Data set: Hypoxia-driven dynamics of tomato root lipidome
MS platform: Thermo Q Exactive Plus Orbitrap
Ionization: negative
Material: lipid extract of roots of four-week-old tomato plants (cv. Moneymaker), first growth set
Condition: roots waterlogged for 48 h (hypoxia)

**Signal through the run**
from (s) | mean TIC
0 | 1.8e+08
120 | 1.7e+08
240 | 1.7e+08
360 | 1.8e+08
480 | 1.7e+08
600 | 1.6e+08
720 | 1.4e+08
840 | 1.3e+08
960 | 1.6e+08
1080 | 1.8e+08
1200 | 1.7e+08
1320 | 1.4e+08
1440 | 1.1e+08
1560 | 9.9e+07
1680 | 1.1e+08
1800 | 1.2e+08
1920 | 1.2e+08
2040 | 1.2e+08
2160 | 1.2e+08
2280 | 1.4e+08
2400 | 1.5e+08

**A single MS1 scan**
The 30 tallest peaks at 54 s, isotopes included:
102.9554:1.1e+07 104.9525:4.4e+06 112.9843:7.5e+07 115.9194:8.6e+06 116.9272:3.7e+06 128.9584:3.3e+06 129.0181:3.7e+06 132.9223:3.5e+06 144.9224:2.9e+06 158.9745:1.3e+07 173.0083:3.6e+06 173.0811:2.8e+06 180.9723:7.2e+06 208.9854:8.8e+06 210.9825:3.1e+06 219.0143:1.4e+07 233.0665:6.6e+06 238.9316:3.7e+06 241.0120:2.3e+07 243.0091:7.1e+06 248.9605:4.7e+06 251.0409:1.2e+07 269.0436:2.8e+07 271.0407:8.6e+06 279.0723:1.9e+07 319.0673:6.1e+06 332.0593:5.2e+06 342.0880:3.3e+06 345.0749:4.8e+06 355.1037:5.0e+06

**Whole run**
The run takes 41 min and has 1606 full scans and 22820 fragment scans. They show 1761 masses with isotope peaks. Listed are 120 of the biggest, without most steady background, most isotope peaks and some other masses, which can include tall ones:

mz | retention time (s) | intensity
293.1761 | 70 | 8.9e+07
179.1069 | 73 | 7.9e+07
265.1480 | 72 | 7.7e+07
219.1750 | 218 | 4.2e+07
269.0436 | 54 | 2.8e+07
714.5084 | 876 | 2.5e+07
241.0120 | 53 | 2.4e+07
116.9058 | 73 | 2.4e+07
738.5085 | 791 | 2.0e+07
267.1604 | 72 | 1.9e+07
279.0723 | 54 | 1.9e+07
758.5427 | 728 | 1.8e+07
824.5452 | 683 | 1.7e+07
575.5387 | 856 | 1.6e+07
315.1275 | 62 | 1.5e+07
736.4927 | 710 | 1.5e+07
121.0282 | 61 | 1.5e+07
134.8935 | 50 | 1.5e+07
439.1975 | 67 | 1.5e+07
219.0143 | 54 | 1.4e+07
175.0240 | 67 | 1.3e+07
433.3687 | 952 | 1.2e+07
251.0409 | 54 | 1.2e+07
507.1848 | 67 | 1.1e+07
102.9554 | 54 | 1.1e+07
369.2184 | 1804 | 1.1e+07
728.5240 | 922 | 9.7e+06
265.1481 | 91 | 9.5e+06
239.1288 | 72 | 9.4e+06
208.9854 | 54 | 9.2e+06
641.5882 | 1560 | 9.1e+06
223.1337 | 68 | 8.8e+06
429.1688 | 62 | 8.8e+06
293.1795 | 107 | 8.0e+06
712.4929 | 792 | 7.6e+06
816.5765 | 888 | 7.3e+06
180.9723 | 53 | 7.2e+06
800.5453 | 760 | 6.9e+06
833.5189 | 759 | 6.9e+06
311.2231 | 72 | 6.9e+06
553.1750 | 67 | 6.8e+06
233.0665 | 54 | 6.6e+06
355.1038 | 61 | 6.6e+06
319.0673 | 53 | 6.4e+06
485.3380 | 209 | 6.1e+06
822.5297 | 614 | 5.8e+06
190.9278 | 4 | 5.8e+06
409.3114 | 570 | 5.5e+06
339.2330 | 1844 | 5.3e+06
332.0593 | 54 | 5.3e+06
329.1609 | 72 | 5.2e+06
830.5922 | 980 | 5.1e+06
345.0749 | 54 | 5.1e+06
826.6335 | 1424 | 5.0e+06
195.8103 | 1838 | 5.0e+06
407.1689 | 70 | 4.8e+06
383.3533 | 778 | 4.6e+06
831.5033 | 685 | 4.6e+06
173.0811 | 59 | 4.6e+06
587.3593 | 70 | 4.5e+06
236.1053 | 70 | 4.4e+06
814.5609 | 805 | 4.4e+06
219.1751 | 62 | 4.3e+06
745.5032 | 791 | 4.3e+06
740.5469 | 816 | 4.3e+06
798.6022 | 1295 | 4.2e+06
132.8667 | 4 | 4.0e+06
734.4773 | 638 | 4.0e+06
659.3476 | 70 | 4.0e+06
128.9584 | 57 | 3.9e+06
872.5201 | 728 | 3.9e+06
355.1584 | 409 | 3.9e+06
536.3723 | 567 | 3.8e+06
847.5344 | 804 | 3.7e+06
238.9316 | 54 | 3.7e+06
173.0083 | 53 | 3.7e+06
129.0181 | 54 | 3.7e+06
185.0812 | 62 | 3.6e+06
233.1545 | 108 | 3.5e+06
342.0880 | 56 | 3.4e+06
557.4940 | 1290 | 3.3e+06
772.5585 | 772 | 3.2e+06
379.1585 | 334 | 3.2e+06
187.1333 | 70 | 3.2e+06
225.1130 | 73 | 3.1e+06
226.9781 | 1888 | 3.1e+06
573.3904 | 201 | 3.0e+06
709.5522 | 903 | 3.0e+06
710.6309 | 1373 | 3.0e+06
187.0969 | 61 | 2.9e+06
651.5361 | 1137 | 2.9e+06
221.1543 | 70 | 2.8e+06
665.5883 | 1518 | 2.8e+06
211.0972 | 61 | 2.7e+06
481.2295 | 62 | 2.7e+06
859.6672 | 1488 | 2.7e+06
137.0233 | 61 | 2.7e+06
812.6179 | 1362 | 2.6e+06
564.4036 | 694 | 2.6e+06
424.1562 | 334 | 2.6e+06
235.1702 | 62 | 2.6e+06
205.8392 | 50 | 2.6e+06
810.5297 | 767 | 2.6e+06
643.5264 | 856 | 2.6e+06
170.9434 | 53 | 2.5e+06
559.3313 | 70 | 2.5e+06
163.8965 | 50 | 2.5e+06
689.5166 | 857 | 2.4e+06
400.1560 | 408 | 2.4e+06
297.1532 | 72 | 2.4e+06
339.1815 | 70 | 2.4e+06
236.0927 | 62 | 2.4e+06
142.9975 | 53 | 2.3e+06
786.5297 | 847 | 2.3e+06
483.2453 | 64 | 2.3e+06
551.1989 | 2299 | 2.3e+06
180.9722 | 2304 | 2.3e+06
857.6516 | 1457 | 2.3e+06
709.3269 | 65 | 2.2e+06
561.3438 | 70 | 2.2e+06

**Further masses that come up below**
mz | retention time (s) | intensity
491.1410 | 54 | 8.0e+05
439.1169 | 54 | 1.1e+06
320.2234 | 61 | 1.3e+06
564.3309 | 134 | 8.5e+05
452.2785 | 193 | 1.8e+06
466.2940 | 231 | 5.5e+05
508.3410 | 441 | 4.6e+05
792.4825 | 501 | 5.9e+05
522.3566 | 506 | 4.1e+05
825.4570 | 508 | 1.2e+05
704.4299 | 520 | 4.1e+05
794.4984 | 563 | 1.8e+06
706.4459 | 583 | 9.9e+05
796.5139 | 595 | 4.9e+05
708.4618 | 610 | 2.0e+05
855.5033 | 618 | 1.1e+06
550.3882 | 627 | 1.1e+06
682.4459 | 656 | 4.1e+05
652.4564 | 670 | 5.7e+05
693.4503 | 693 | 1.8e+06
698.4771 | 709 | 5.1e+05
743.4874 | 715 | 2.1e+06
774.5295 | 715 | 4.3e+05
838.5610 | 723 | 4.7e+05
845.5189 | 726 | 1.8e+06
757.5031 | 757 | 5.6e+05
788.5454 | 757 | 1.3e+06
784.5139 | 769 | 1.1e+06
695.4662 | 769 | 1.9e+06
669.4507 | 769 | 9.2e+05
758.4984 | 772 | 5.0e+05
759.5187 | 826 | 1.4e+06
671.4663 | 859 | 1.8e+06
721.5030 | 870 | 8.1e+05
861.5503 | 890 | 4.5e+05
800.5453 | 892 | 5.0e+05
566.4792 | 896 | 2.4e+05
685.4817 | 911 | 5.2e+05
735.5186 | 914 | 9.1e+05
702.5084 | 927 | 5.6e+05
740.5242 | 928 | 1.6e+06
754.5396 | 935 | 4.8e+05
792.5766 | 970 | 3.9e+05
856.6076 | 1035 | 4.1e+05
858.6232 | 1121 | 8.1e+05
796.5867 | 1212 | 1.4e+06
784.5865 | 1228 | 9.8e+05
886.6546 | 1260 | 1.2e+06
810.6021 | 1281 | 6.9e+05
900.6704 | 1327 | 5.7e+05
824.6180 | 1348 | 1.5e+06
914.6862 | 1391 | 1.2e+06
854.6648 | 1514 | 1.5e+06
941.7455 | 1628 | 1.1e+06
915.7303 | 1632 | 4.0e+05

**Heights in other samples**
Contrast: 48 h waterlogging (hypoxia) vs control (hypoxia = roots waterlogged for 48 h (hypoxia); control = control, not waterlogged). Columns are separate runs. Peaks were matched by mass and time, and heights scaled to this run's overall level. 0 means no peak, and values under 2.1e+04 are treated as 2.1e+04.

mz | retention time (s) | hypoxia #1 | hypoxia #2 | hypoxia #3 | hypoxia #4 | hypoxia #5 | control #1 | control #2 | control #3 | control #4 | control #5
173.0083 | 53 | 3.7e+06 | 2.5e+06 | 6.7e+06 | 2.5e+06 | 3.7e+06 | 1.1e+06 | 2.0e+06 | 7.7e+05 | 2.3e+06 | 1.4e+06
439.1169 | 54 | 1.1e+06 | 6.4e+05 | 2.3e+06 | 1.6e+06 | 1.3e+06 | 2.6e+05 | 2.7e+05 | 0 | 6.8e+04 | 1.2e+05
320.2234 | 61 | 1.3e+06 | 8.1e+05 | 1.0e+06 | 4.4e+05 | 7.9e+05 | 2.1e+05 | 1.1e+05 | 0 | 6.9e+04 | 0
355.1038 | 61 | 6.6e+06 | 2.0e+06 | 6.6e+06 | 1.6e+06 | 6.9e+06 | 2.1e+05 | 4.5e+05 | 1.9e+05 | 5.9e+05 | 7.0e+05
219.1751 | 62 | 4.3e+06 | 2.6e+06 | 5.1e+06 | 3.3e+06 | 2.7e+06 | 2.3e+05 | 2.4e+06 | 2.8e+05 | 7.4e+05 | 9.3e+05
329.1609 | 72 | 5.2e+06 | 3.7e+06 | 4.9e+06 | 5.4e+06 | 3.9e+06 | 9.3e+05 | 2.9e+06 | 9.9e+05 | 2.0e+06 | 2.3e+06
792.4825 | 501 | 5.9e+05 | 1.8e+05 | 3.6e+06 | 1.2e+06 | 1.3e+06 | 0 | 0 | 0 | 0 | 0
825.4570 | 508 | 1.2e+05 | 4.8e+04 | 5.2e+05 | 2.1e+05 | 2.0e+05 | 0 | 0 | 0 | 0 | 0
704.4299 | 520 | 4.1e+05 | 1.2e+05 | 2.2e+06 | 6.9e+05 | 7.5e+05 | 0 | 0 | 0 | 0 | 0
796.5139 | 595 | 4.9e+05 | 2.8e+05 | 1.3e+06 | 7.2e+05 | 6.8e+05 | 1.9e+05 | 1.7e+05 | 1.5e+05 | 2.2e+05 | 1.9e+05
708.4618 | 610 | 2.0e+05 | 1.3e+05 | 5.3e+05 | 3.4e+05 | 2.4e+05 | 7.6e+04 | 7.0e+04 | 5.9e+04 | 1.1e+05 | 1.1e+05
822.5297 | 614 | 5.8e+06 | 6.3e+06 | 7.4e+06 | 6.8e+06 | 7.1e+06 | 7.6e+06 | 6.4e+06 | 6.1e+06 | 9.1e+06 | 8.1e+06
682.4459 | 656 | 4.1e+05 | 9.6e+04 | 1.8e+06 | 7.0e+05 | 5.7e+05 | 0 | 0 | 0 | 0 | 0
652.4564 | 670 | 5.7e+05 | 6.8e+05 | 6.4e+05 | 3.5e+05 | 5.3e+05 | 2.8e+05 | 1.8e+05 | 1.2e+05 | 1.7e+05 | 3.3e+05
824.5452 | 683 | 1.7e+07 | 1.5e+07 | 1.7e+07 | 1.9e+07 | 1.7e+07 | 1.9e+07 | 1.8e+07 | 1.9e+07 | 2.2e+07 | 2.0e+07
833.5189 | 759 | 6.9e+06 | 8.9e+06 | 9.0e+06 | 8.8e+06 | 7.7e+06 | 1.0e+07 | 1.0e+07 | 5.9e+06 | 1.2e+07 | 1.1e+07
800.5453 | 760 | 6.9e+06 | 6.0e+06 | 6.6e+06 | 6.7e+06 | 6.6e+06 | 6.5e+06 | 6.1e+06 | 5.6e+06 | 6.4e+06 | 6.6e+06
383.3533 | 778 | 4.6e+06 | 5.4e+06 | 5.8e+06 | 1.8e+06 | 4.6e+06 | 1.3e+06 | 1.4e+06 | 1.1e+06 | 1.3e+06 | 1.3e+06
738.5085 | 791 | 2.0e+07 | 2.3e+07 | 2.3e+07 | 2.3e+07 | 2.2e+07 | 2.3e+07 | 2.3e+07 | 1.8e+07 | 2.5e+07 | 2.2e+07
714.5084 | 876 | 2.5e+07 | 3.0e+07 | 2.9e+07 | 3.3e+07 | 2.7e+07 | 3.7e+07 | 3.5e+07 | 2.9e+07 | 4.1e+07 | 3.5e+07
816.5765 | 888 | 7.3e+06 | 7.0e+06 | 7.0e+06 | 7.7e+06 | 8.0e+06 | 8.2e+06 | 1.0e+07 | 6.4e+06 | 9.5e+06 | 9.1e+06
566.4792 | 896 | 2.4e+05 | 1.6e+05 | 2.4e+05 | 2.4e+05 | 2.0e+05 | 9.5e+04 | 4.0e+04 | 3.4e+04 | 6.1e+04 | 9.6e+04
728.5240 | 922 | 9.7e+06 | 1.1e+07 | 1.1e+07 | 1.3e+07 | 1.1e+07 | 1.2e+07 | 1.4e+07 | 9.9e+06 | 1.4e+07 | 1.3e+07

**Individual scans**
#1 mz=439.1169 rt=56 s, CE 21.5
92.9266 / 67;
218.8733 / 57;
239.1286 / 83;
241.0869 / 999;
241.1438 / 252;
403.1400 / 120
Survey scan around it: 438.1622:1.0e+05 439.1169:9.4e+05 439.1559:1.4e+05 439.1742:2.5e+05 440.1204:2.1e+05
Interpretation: Ion C21H24ClO8-, likely [M+Cl]- of C21H24O8; structure open.
Peak assignments:
m/z 239.1286 C13H19O4- (loss of C8H5ClO4)
m/z 241.0869 C15H13O3- (loss of C6H11ClO5)
m/z 241.1438 C13H21O4- (loss of C8H3ClO4)
m/z 403.1400 C21H23O8- (loss of HCl)

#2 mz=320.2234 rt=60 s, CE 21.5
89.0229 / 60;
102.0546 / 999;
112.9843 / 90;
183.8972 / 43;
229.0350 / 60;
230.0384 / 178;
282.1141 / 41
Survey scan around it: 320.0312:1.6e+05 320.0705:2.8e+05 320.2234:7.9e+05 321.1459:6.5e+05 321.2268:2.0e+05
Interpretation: Ion C19H30NO3-, likely [M-H]- of C19H31NO3; structure open.

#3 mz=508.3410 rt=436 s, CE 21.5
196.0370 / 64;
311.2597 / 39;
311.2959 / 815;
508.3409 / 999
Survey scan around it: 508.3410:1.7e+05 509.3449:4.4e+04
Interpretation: LPE 20:0, C25H52NO7P, [M-H]-; lysophosphatidylethanolamine by its class-specific fragments. The spectrum gives chain length, not branching or attachment site.
Peak assignments:
m/z 196.0370 C5H11NO5P-
m/z 311.2597 C19H35O3- (loss of C6H16NO4P)
m/z 311.2959 C20H39O2- (loss of C5H12NO5P)
m/z 508.3409 C25H51NO7P- (precursor)

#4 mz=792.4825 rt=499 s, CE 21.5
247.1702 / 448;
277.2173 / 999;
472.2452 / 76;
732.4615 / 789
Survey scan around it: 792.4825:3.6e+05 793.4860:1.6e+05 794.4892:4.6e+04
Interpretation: PC 16:4_18:3, C42H70NO8P, [M+HCOO]-; phosphatidylcholine by its class-specific fragments.
Peak assignments:
m/z 247.1702 C16H23O2-
m/z 277.2173 C18H29O2-
m/z 732.4615 C41H67NO8P- (loss of C2H4O2)

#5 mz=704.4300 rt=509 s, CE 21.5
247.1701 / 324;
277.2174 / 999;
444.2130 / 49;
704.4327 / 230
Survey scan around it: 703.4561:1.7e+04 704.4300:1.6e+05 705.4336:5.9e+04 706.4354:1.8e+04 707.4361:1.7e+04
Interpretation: [M-H]- of PE 34:7, C39H64NO8P.
Peak assignments:
m/z 247.1701 C16H23O2-
m/z 277.2174 C18H29O2-
m/z 704.4327 C39H63NO8P- (precursor)

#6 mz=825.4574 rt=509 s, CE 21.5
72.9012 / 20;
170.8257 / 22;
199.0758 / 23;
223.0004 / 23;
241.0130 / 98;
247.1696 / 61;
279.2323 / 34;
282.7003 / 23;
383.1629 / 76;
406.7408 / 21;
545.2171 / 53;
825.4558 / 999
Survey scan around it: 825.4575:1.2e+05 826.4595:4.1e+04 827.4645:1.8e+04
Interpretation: The fragments point to phosphatidylinositol: PI 16:4_18:2, C43H71O13P, [M-H]-. Chain lengths come from the fragments; sn-positions and double-bond positions are open.
Peak assignments:
m/z 199.0758 C13H11O2-
m/z 223.0004 C6H8O7P-
m/z 247.1696 C16H23O2-
m/z 279.2323 C18H31O2-
m/z 383.1629 C19H28O6P-
m/z 545.2171 C25H38O11P-
m/z 825.4558 C43H70O13P- (precursor)

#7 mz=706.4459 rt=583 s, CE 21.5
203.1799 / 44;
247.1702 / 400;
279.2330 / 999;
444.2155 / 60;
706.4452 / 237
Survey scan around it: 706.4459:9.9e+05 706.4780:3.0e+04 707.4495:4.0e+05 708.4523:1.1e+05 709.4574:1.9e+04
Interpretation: phosphatidylethanolamine; PE 16:4_18:2; C39H66NO8P; [M-H]-.
Peak assignments:
m/z 203.1799 C15H23-
m/z 247.1702 C16H23O2-
m/z 279.2330 C18H31O2-
m/z 444.2155 C21H35NO7P-
m/z 706.4452 C39H65NO8P- (precursor)

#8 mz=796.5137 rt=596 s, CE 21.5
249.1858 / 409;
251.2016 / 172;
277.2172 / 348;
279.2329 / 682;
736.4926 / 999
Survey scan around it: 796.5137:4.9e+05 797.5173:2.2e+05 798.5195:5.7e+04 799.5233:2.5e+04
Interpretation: phosphatidylcholine; PC 34:5; C42H74NO8P; [M+HCOO]-.
Peak assignments:
m/z 249.1858 C16H25O2-
m/z 251.2016 C16H27O2-
m/z 277.2172 C18H29O2-
m/z 279.2329 C18H31O2-
m/z 736.4926 C41H71NO8P- (loss of C2H4O2)

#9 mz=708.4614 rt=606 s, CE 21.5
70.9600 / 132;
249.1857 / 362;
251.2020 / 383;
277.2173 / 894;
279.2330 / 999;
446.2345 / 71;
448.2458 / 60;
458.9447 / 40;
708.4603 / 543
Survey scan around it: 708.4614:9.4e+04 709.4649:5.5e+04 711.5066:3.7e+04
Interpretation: Ion C39H67NO8P-, likely [M-H]- of C39H68NO8P; structure open. Class: Glycerophospholipids.
Peak assignments:
m/z 249.1857 C16H25O2-
m/z 251.2020 C16H27O2-
m/z 277.2173 C18H29O2-
m/z 279.2330 C18H31O2-
m/z 448.2458 C21H39NO7P-
m/z 708.4603 C39H67NO8P- (precursor)

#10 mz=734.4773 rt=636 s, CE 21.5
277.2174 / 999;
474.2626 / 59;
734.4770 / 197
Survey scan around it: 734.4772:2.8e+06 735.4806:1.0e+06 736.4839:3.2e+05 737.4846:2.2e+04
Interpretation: Level 3: PE 18:3_18:3 | C41H70NO8P | [M-H]-.
Peak assignments:
m/z 277.2174 C18H29O2-
m/z 474.2626 C23H41NO7P-
m/z 734.4770 C41H69NO8P- (precursor)

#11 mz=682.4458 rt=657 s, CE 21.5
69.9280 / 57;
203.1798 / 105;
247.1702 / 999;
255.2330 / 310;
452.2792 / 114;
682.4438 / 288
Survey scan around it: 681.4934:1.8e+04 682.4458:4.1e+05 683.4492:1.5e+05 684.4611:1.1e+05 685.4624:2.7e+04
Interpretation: [M-H]- of PE 16:0_16:4, C37H66NO8P (rule-based lipid annotation). Double-bond positions are not determined.
Peak assignments:
m/z 203.1798 C15H23-
m/z 247.1702 C16H23O2-
m/z 255.2330 C16H31O2-
m/z 452.2792 C21H43NO7P-
m/z 682.4438 C37H65NO8P- (precursor)

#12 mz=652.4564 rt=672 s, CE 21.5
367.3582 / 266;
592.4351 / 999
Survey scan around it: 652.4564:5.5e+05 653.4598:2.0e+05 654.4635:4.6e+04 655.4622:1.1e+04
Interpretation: Likely the lipid LPC 24:0 (C32H66NO7P, [M+HCOO]-).
Peak assignments:
m/z 367.3582 C24H47O2-
m/z 592.4351 C31H63NO7P- (loss of C2H4O2)

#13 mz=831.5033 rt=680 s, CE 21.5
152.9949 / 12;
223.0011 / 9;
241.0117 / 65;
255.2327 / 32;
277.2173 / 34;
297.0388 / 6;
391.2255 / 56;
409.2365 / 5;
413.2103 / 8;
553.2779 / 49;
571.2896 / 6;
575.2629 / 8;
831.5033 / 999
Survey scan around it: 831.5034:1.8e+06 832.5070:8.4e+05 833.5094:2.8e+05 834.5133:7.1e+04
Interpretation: [M-H]- of PI 16:0_18:3, C43H77O13P (rule-based lipid annotation).
Peak assignments:
m/z 152.9949 C3H6O5P-
m/z 223.0011 C6H8O7P-
m/z 241.0117 C6H10O8P-
m/z 255.2327 C16H31O2-
m/z 277.2173 C18H29O2-
m/z 297.0388 C9H14O9P-
m/z 391.2255 C19H36O6P-
m/z 409.2365 C19H38O7P-
m/z 413.2103 C21H34O6P-
m/z 553.2779 C25H46O11P-
m/z 571.2896 C25H48O12P-
m/z 575.2629 C27H44O11P-
m/z 831.5033 C43H76O13P- (precursor)

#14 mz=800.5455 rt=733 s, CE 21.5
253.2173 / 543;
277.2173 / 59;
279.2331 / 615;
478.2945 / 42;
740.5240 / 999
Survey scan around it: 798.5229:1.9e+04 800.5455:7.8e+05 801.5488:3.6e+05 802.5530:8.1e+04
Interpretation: PC 16:1_18:2, C42H78NO8P, [M+HCOO]-; phosphatidylcholine by its class-specific fragments.
Peak assignments:
m/z 253.2173 C16H29O2-
m/z 277.2173 C18H29O2-
m/z 279.2331 C18H31O2-
m/z 478.2945 C23H45NO7P-
m/z 740.5240 C41H75NO8P- (loss of C2H4O2)

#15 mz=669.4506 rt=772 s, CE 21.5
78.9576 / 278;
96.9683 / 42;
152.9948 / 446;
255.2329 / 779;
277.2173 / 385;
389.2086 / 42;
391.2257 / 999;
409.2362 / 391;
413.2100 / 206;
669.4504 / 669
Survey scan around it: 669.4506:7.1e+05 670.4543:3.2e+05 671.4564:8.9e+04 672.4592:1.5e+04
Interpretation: PA 16:0_18:3, C37H67O8P, [M-H]-; phosphatidic acid by its class-specific fragments. Double-bond positions are not determined.
Peak assignments:
m/z 255.2329 C16H31O2-
m/z 277.2173 C18H29O2-
m/z 389.2086 C19H34O6P-
m/z 391.2257 C19H36O6P-
m/z 409.2362 C19H38O7P-
m/z 413.2100 C21H34O6P-
m/z 669.4504 C37H66O8P- (precursor)

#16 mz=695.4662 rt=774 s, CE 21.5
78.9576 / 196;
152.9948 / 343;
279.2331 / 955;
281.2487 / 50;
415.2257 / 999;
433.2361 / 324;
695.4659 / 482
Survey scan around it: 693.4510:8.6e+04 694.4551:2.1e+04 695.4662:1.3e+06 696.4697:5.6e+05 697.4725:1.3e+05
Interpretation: Lipid: PA 18:2_18:2 (C39H69O8P, [M-H]-).
Peak assignments:
m/z 279.2331 C18H31O2-
m/z 281.2487 C18H33O2-
m/z 415.2257 C21H36O6P-
m/z 433.2361 C21H38O7P-
m/z 695.4659 C39H68O8P- (precursor)

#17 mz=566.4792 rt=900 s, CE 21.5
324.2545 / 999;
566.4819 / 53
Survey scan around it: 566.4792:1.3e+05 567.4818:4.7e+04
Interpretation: Ion C34H64NO5-, likely [M-H]- of C34H65NO5; structure open. Class: Carboxylic acids and derivatives.
Peak assignments:
m/z 324.2545 C19H34NO3-
m/z 566.4819 C34H64NO5- (precursor)
Chance of each structure for C34H65NO5 [M-H]-:
CC(C)CCCCCCCCCCCC(=O)OC(CCCCCCCCCCCC(C)C)CC(=O)NCC(=O)O, p=46%
NAGly 15:0/17:0, CCCCCCCCCCCCCCC(=O)OC(CCCCCCCC)CCCCCCCC(=O)NCC(=O)O, p=8%
not listed, p=46%

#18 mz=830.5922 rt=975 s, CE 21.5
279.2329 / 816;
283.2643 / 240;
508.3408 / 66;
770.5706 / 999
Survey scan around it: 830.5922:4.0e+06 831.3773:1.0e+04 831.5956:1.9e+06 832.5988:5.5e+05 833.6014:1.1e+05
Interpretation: Lipid: PC 18:0_18:2 (C44H84NO8P, [M+HCOO]-).
Peak assignments:
m/z 279.2329 C18H31O2-
m/z 283.2643 C18H35O2-
m/z 508.3408 C25H51NO7P-
m/z 770.5706 C43H81NO8P- (loss of C2H4O2)

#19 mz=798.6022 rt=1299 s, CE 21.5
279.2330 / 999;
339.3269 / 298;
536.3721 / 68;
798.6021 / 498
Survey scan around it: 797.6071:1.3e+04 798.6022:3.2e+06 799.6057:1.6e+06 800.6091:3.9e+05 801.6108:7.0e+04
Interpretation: [M-H]- of PE 18:2_22:0, C45H86NO8P (rule-based lipid annotation). Chain lengths come from the fragments; sn-positions and double-bond positions are open.
Peak assignments:
m/z 279.2330 C18H31O2-
m/z 339.3269 C22H43O2-
m/z 536.3721 C27H55NO7P-
m/z 798.6021 C45H85NO8P- (precursor)

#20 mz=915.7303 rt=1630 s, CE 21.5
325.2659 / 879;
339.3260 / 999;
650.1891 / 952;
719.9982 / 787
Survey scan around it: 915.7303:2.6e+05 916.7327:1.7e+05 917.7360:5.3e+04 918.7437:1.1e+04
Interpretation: Tentatively CCCCCCCCCCCCCCCCCCCCCC(=O)OCC1OC(OC2CCC3(C)C(=CCC4C3CCC3(C)C(C(C)CCCC(C)C)CCC43)C2)C(O)C(O)C1O or a related isomer (C55H98O7, [M+HCOO]-). Some main peaks are unassigned, so the spectrum may be mixed.

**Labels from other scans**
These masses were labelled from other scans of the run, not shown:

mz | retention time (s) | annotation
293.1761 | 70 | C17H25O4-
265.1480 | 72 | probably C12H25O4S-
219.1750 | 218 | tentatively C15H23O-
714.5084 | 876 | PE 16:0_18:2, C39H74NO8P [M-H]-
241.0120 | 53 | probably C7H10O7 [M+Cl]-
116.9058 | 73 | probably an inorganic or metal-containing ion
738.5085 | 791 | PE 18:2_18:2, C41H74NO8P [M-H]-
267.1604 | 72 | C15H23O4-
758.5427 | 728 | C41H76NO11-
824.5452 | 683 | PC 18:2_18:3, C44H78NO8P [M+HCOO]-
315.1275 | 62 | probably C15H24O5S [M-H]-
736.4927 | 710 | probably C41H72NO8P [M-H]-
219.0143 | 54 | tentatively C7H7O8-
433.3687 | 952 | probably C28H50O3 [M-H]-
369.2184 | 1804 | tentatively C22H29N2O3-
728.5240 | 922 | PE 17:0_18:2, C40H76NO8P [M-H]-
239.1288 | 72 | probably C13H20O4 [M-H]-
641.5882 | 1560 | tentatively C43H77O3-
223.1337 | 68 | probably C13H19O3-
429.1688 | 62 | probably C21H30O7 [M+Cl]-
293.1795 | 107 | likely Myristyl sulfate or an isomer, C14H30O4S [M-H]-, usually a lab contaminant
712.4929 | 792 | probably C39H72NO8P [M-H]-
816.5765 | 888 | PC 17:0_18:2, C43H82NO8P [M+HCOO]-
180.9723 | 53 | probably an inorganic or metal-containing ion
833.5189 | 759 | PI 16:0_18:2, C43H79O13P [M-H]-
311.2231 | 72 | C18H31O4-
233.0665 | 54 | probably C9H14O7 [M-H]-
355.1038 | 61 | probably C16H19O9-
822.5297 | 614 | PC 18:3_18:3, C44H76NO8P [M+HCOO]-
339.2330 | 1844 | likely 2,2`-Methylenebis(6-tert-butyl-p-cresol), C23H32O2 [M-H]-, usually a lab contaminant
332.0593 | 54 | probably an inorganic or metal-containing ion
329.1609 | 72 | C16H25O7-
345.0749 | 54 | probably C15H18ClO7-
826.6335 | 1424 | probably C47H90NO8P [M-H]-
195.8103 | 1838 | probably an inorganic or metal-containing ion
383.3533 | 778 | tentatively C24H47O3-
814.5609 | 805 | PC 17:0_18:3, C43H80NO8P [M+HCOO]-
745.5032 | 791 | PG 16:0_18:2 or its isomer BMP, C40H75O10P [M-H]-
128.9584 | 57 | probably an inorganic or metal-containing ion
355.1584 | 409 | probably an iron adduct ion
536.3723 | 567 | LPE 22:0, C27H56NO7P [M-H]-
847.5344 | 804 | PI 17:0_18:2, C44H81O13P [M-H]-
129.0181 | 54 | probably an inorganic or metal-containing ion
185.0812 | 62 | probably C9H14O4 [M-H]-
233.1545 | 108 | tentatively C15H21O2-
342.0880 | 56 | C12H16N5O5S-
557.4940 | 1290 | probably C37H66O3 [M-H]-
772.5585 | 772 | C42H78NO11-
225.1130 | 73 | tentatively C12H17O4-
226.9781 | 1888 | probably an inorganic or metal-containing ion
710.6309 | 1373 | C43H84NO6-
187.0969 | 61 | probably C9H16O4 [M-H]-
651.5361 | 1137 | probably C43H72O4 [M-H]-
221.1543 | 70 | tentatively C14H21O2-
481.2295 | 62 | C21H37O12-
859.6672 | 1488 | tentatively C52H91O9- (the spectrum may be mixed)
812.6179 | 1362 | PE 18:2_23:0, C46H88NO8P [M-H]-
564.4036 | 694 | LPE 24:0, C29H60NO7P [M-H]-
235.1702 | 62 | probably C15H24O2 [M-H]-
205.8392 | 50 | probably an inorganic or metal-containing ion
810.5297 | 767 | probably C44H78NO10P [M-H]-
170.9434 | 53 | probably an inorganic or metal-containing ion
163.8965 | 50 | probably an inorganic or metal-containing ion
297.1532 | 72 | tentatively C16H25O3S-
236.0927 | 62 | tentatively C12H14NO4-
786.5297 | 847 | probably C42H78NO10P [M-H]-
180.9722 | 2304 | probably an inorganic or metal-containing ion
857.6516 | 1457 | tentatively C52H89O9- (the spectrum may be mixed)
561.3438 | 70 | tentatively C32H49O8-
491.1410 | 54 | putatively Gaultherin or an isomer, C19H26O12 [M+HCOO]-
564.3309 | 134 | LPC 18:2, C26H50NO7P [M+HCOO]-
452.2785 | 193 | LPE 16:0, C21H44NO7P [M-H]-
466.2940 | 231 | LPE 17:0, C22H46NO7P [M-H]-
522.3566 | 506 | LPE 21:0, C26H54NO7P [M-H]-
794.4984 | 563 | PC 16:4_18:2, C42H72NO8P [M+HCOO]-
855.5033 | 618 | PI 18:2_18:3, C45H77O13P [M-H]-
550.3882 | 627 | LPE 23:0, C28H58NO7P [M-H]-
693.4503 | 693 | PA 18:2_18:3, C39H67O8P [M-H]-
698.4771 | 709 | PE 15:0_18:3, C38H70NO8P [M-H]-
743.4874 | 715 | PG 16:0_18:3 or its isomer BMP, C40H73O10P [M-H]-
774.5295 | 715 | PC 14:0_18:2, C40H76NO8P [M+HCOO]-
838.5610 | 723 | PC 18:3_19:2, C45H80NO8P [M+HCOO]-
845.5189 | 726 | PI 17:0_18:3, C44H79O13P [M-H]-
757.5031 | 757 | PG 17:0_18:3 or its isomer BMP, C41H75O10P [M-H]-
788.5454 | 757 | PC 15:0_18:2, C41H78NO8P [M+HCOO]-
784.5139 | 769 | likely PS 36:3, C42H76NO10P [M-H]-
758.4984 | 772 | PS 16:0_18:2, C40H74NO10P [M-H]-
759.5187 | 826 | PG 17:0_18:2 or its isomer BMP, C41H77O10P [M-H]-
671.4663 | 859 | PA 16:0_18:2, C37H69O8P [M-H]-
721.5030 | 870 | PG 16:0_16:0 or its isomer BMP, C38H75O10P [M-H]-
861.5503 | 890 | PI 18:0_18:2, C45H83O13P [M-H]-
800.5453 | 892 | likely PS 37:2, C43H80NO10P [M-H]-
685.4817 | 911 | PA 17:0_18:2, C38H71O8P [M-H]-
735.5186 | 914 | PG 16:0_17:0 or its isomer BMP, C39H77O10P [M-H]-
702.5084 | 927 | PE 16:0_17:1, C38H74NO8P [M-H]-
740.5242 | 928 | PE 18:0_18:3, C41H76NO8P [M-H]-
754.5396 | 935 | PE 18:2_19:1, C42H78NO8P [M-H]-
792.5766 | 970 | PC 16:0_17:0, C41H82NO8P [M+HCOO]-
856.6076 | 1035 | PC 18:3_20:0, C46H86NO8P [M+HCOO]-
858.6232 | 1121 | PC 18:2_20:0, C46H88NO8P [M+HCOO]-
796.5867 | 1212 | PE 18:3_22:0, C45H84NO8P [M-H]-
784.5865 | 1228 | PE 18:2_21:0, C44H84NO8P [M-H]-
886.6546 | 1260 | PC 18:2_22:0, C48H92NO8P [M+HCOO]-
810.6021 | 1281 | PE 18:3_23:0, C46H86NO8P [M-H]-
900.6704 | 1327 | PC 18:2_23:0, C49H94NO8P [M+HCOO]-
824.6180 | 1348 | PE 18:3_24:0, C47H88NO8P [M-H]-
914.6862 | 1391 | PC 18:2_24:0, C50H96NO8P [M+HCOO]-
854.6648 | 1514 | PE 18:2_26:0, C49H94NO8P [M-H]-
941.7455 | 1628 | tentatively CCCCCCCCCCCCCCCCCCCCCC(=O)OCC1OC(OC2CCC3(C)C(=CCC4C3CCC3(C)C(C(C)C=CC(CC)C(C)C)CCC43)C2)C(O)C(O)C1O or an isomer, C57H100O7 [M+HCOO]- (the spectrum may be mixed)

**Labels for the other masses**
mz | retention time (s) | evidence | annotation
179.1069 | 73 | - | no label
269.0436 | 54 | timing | probably [M+Cl]- of the molecule that gives 233.0665 (C9H14O7)
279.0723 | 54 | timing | probably [M+HCOO]- of the molecule that gives 233.0665 (C9H14O7)
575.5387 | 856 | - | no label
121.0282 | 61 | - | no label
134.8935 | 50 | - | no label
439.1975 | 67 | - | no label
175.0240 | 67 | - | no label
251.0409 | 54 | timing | probably [M+HCOO]- of the molecule that gives 241.0120 (C7H10O7)
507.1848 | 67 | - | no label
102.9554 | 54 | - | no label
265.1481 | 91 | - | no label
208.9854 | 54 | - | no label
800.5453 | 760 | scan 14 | PC 16:1_18:2, C42H78NO8P [M+HCOO]-
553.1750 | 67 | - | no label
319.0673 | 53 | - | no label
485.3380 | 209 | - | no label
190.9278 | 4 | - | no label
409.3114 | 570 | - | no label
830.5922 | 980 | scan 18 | PC 18:0_18:2, C44H84NO8P [M+HCOO]-
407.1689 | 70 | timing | probably [M+CF3COO]- of the molecule that gives 293.1761 (C17H26O4)
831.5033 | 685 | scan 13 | PI 16:0_18:3, C43H77O13P [M-H]-
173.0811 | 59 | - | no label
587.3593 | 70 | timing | probably [2M-H]- of the molecule that gives 293.1761 (C17H26O4)
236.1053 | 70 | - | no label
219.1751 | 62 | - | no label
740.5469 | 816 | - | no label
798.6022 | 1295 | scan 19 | PE 18:2_22:0, C45H86NO8P [M-H]-
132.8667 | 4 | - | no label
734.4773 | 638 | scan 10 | PE 18:3_18:3, C41H70NO8P [M-H]-
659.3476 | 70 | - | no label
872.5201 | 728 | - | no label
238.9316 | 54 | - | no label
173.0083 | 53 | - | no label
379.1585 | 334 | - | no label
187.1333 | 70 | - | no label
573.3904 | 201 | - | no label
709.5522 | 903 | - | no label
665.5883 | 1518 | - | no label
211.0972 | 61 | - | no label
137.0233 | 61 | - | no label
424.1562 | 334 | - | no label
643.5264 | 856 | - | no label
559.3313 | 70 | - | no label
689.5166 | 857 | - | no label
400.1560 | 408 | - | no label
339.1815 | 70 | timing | probably [M+HCOO]- of the molecule that gives 293.1761 (C17H26O4)
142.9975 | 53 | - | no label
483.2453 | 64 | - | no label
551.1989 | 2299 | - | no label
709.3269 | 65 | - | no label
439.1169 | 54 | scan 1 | probably C21H24O8 [M+Cl]-
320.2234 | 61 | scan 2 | probably C19H31NO3 [M-H]-
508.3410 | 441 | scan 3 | LPE 20:0, C25H52NO7P [M-H]-
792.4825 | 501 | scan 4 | PC 16:4_18:3, C42H70NO8P [M+HCOO]-
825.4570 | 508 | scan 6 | PI 16:4_18:2, C43H71O13P [M-H]-
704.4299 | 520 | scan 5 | PE 34:7, C39H64NO8P [M-H]-
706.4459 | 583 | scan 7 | PE 16:4_18:2, C39H66NO8P [M-H]-
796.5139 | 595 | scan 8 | PC 34:5, C42H74NO8P [M+HCOO]-
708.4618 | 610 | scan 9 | probably C39H68NO8P [M-H]-
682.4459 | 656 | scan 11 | PE 16:0_16:4, C37H66NO8P [M-H]-
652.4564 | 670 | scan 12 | likely LPC 24:0, C32H66NO7P [M+HCOO]-
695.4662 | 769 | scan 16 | PA 18:2_18:2, C39H69O8P [M-H]-
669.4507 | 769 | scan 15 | PA 16:0_18:3, C37H67O8P [M-H]-
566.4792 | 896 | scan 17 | probably C34H65NO5 [M-H]-
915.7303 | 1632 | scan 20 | tentatively CCCCCCCCCCCCCCCCCCCCCC(=O)OCC1OC(OC2CCC3(C)C(=CCC4C3CCC3(C)C(C(C)CCCC(C)C)CCC43)C2)C(O)C(O)C1O or an isomer, C55H98O7 [M+HCOO]- (the spectrum may be mixed)

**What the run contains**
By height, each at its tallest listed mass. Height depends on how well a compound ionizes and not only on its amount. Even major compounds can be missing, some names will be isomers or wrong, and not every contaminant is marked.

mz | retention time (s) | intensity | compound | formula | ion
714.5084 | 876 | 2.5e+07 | PE 16:0_18:2 | C39H74NO8P | [M-H]-
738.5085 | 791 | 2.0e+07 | PE 18:2_18:2 | C41H74NO8P | [M-H]-
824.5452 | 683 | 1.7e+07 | PC 18:2_18:3 | C44H78NO8P | [M+HCOO]-
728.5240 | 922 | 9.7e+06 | PE 17:0_18:2 | C40H76NO8P | [M-H]-
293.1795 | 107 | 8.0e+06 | likely Myristyl sulfate or an isomer, usually a lab contaminant | C14H30O4S | [M-H]-
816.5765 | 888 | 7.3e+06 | PC 17:0_18:2 | C43H82NO8P | [M+HCOO]-
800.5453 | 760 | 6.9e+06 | PC 16:1_18:2 | C42H78NO8P | [M+HCOO]-
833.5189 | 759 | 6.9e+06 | PI 16:0_18:2 | C43H79O13P | [M-H]-
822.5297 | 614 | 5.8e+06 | PC 18:3_18:3 | C44H76NO8P | [M+HCOO]-
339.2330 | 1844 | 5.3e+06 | likely 2,2`-Methylenebis(6-tert-butyl-p-cresol), usually a lab contaminant | C23H32O2 | [M-H]-
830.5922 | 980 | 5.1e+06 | PC 18:0_18:2 | C44H84NO8P | [M+HCOO]-
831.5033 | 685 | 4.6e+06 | PI 16:0_18:3 | C43H77O13P | [M-H]-
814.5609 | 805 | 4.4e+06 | PC 17:0_18:3 | C43H80NO8P | [M+HCOO]-
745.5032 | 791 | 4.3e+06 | PG 16:0_18:2 or its isomer BMP | C40H75O10P | [M-H]-
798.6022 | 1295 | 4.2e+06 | PE 18:2_22:0 | C45H86NO8P | [M-H]-
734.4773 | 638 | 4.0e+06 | PE 18:3_18:3 | C41H70NO8P | [M-H]-
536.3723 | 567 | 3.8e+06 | LPE 22:0 | C27H56NO7P | [M-H]-
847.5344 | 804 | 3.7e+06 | PI 17:0_18:2 | C44H81O13P | [M-H]-
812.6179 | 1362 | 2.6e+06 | PE 18:2_23:0 | C46H88NO8P | [M-H]-
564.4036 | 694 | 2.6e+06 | LPE 24:0 | C29H60NO7P | [M-H]-
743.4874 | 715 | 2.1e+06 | PG 16:0_18:3 or its isomer BMP | C40H73O10P | [M-H]-
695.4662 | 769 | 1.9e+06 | PA 18:2_18:2 | C39H69O8P | [M-H]-
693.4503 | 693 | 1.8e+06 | PA 18:2_18:3 | C39H67O8P | [M-H]-
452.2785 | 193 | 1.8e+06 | LPE 16:0 | C21H44NO7P | [M-H]-
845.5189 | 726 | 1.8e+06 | PI 17:0_18:3 | C44H79O13P | [M-H]-
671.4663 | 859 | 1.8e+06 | PA 16:0_18:2 | C37H69O8P | [M-H]-
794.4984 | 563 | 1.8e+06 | PC 16:4_18:2 | C42H72NO8P | [M+HCOO]-
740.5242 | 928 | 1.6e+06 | PE 18:0_18:3 | C41H76NO8P | [M-H]-
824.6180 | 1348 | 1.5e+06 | PE 18:3_24:0 | C47H88NO8P | [M-H]-
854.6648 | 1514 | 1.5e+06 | PE 18:2_26:0 | C49H94NO8P | [M-H]-
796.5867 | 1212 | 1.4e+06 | PE 18:3_22:0 | C45H84NO8P | [M-H]-
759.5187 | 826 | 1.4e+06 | PG 17:0_18:2 or its isomer BMP | C41H77O10P | [M-H]-
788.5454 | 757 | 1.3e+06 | PC 15:0_18:2 | C41H78NO8P | [M+HCOO]-
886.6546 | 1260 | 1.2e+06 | PC 18:2_22:0 | C48H92NO8P | [M+HCOO]-
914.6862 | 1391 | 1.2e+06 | PC 18:2_24:0 | C50H96NO8P | [M+HCOO]-
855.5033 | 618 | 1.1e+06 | PI 18:2_18:3 | C45H77O13P | [M-H]-
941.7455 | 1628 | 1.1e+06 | tentatively CCCCCCCCCCCCCCCCCCCCCC(=O)OCC1OC(OC2CCC3(C)C(=CCC4C3CCC3(C)C(C(C)C=CC(CC)C(C)C)CCC43)C2)C(O)C(O)C1O or an isomer (the spectrum may be mixed) | C57H100O7 | [M+HCOO]-
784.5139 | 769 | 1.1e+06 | likely PS 36:3 | C42H76NO10P | [M-H]-
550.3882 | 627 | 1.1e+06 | LPE 23:0 | C28H58NO7P | [M-H]-
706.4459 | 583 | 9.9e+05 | PE 16:4_18:2 | C39H66NO8P | [M-H]-
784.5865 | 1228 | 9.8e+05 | PE 18:2_21:0 | C44H84NO8P | [M-H]-
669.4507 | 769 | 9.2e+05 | PA 16:0_18:3 | C37H67O8P | [M-H]-
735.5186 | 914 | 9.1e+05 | PG 16:0_17:0 or its isomer BMP | C39H77O10P | [M-H]-
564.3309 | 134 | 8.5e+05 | LPC 18:2 | C26H50NO7P | [M+HCOO]-
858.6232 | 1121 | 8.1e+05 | PC 18:2_20:0 | C46H88NO8P | [M+HCOO]-
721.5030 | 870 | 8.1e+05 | PG 16:0_16:0 or its isomer BMP | C38H75O10P | [M-H]-
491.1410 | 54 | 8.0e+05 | putatively Gaultherin or an isomer | C19H26O12 | [M+HCOO]-
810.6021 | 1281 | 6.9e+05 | PE 18:3_23:0 | C46H86NO8P | [M-H]-
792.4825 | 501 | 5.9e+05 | PC 16:4_18:3 | C42H70NO8P | [M+HCOO]-
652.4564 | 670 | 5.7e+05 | likely LPC 24:0 | C32H66NO7P | [M+HCOO]-
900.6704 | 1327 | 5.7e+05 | PC 18:2_23:0 | C49H94NO8P | [M+HCOO]-
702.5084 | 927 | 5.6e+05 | PE 16:0_17:1 | C38H74NO8P | [M-H]-
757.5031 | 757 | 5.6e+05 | PG 17:0_18:3 or its isomer BMP | C41H75O10P | [M-H]-
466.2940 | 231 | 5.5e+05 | LPE 17:0 | C22H46NO7P | [M-H]-
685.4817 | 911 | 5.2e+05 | PA 17:0_18:2 | C38H71O8P | [M-H]-
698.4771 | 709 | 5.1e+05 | PE 15:0_18:3 | C38H70NO8P | [M-H]-
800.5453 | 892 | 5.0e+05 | likely PS 37:2 | C43H80NO10P | [M-H]-
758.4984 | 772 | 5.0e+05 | PS 16:0_18:2 | C40H74NO10P | [M-H]-
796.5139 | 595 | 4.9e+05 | PC 34:5 | C42H74NO8P | [M+HCOO]-
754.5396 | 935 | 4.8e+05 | PE 18:2_19:1 | C42H78NO8P | [M-H]-
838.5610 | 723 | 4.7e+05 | PC 18:3_19:2 | C45H80NO8P | [M+HCOO]-
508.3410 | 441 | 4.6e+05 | LPE 20:0 | C25H52NO7P | [M-H]-
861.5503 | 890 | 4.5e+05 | PI 18:0_18:2 | C45H83O13P | [M-H]-
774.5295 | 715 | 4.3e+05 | PC 14:0_18:2 | C40H76NO8P | [M+HCOO]-
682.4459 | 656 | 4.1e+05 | PE 16:0_16:4 | C37H66NO8P | [M-H]-
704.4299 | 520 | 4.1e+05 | PE 34:7 | C39H64NO8P | [M-H]-
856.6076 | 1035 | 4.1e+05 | PC 18:3_20:0 | C46H86NO8P | [M+HCOO]-
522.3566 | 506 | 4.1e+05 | LPE 21:0 | C26H54NO7P | [M-H]-
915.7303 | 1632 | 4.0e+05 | tentatively CCCCCCCCCCCCCCCCCCCCCC(=O)OCC1OC(OC2CCC3(C)C(=CCC4C3CCC3(C)C(C(C)CCCC(C)C)CCC43)C2)C(O)C(O)C1O or an isomer (the spectrum may be mixed) | C55H98O7 | [M+HCOO]-
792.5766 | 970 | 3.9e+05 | PC 16:0_17:0 | C41H82NO8P | [M+HCOO]-

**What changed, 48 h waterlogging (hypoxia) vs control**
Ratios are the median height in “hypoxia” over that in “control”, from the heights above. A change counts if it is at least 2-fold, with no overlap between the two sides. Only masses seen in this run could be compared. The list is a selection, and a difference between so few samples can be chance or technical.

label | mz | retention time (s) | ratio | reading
PC 16:4_18:3, C42H70NO8P [M+HCOO]- | 792.4825 | 501 | over 57 | more in hypoxia, not detected in control
PE 34:7, C39H64NO8P [M-H]- | 704.4299 | 520 | over 33 | more in hypoxia, not detected in control
PE 16:0_16:4, C37H66NO8P [M-H]- | 682.4459 | 656 | over 27 | more in hypoxia, not detected in control
probably C16H19O9- | 355.1038 | 61 | 15 | more in hypoxia
probably C19H31NO3 [M-H]- | 320.2234 | 61 | 12 | more in hypoxia
probably C21H24O8 [M+Cl]- | 439.1169 | 54 | 11 | more in hypoxia
PI 16:4_18:2, C43H71O13P [M-H]- | 825.4570 | 508 | over 9.5 | more in hypoxia, not detected in control
no label | 219.1751 | 62 | 4.5 | more in hypoxia
probably C34H65NO5 [M-H]- | 566.4792 | 896 | 3.9 | more in hypoxia
PC 34:5, C42H74NO8P [M+HCOO]- | 796.5139 | 595 | 3.6 | more in hypoxia
tentatively C24H47O3- | 383.3533 | 778 | 3.5 | more in hypoxia
likely LPC 24:0, C32H66NO7P [M+HCOO]- | 652.4564 | 670 | 3.2 | more in hypoxia
probably C39H68NO8P [M-H]- | 708.4618 | 610 | 3.2 | more in hypoxia
no label | 173.0083 | 53 | 2.6 | more in hypoxia
C16H25O7- | 329.1609 | 72 | 2.5 | more in hypoxia
PC 16:1_18:2, C42H78NO8P [M+HCOO]- | 800.5453 | 760 | 1 | not clearly different
PE 18:2_18:2, C41H74NO8P [M-H]- | 738.5085 | 791 | 1 | not clearly different
PC 18:2_18:3, C44H78NO8P [M+HCOO]- | 824.5452 | 683 | 0.89 | not clearly different
PC 18:3_18:3, C44H76NO8P [M+HCOO]- | 822.5297 | 614 | 0.89 | not clearly different
PI 16:0_18:2, C43H79O13P [M-H]- | 833.5189 | 759 | 0.88 | not clearly different
PE 17:0_18:2, C40H76NO8P [M-H]- | 728.5240 | 922 | 0.85 | not clearly different
PE 16:0_18:2, C39H74NO8P [M-H]- | 714.5084 | 876 | 0.83 | not clearly different
PC 17:0_18:2, C43H82NO8P [M+HCOO]- | 816.5765 | 888 | 0.8 | not clearly different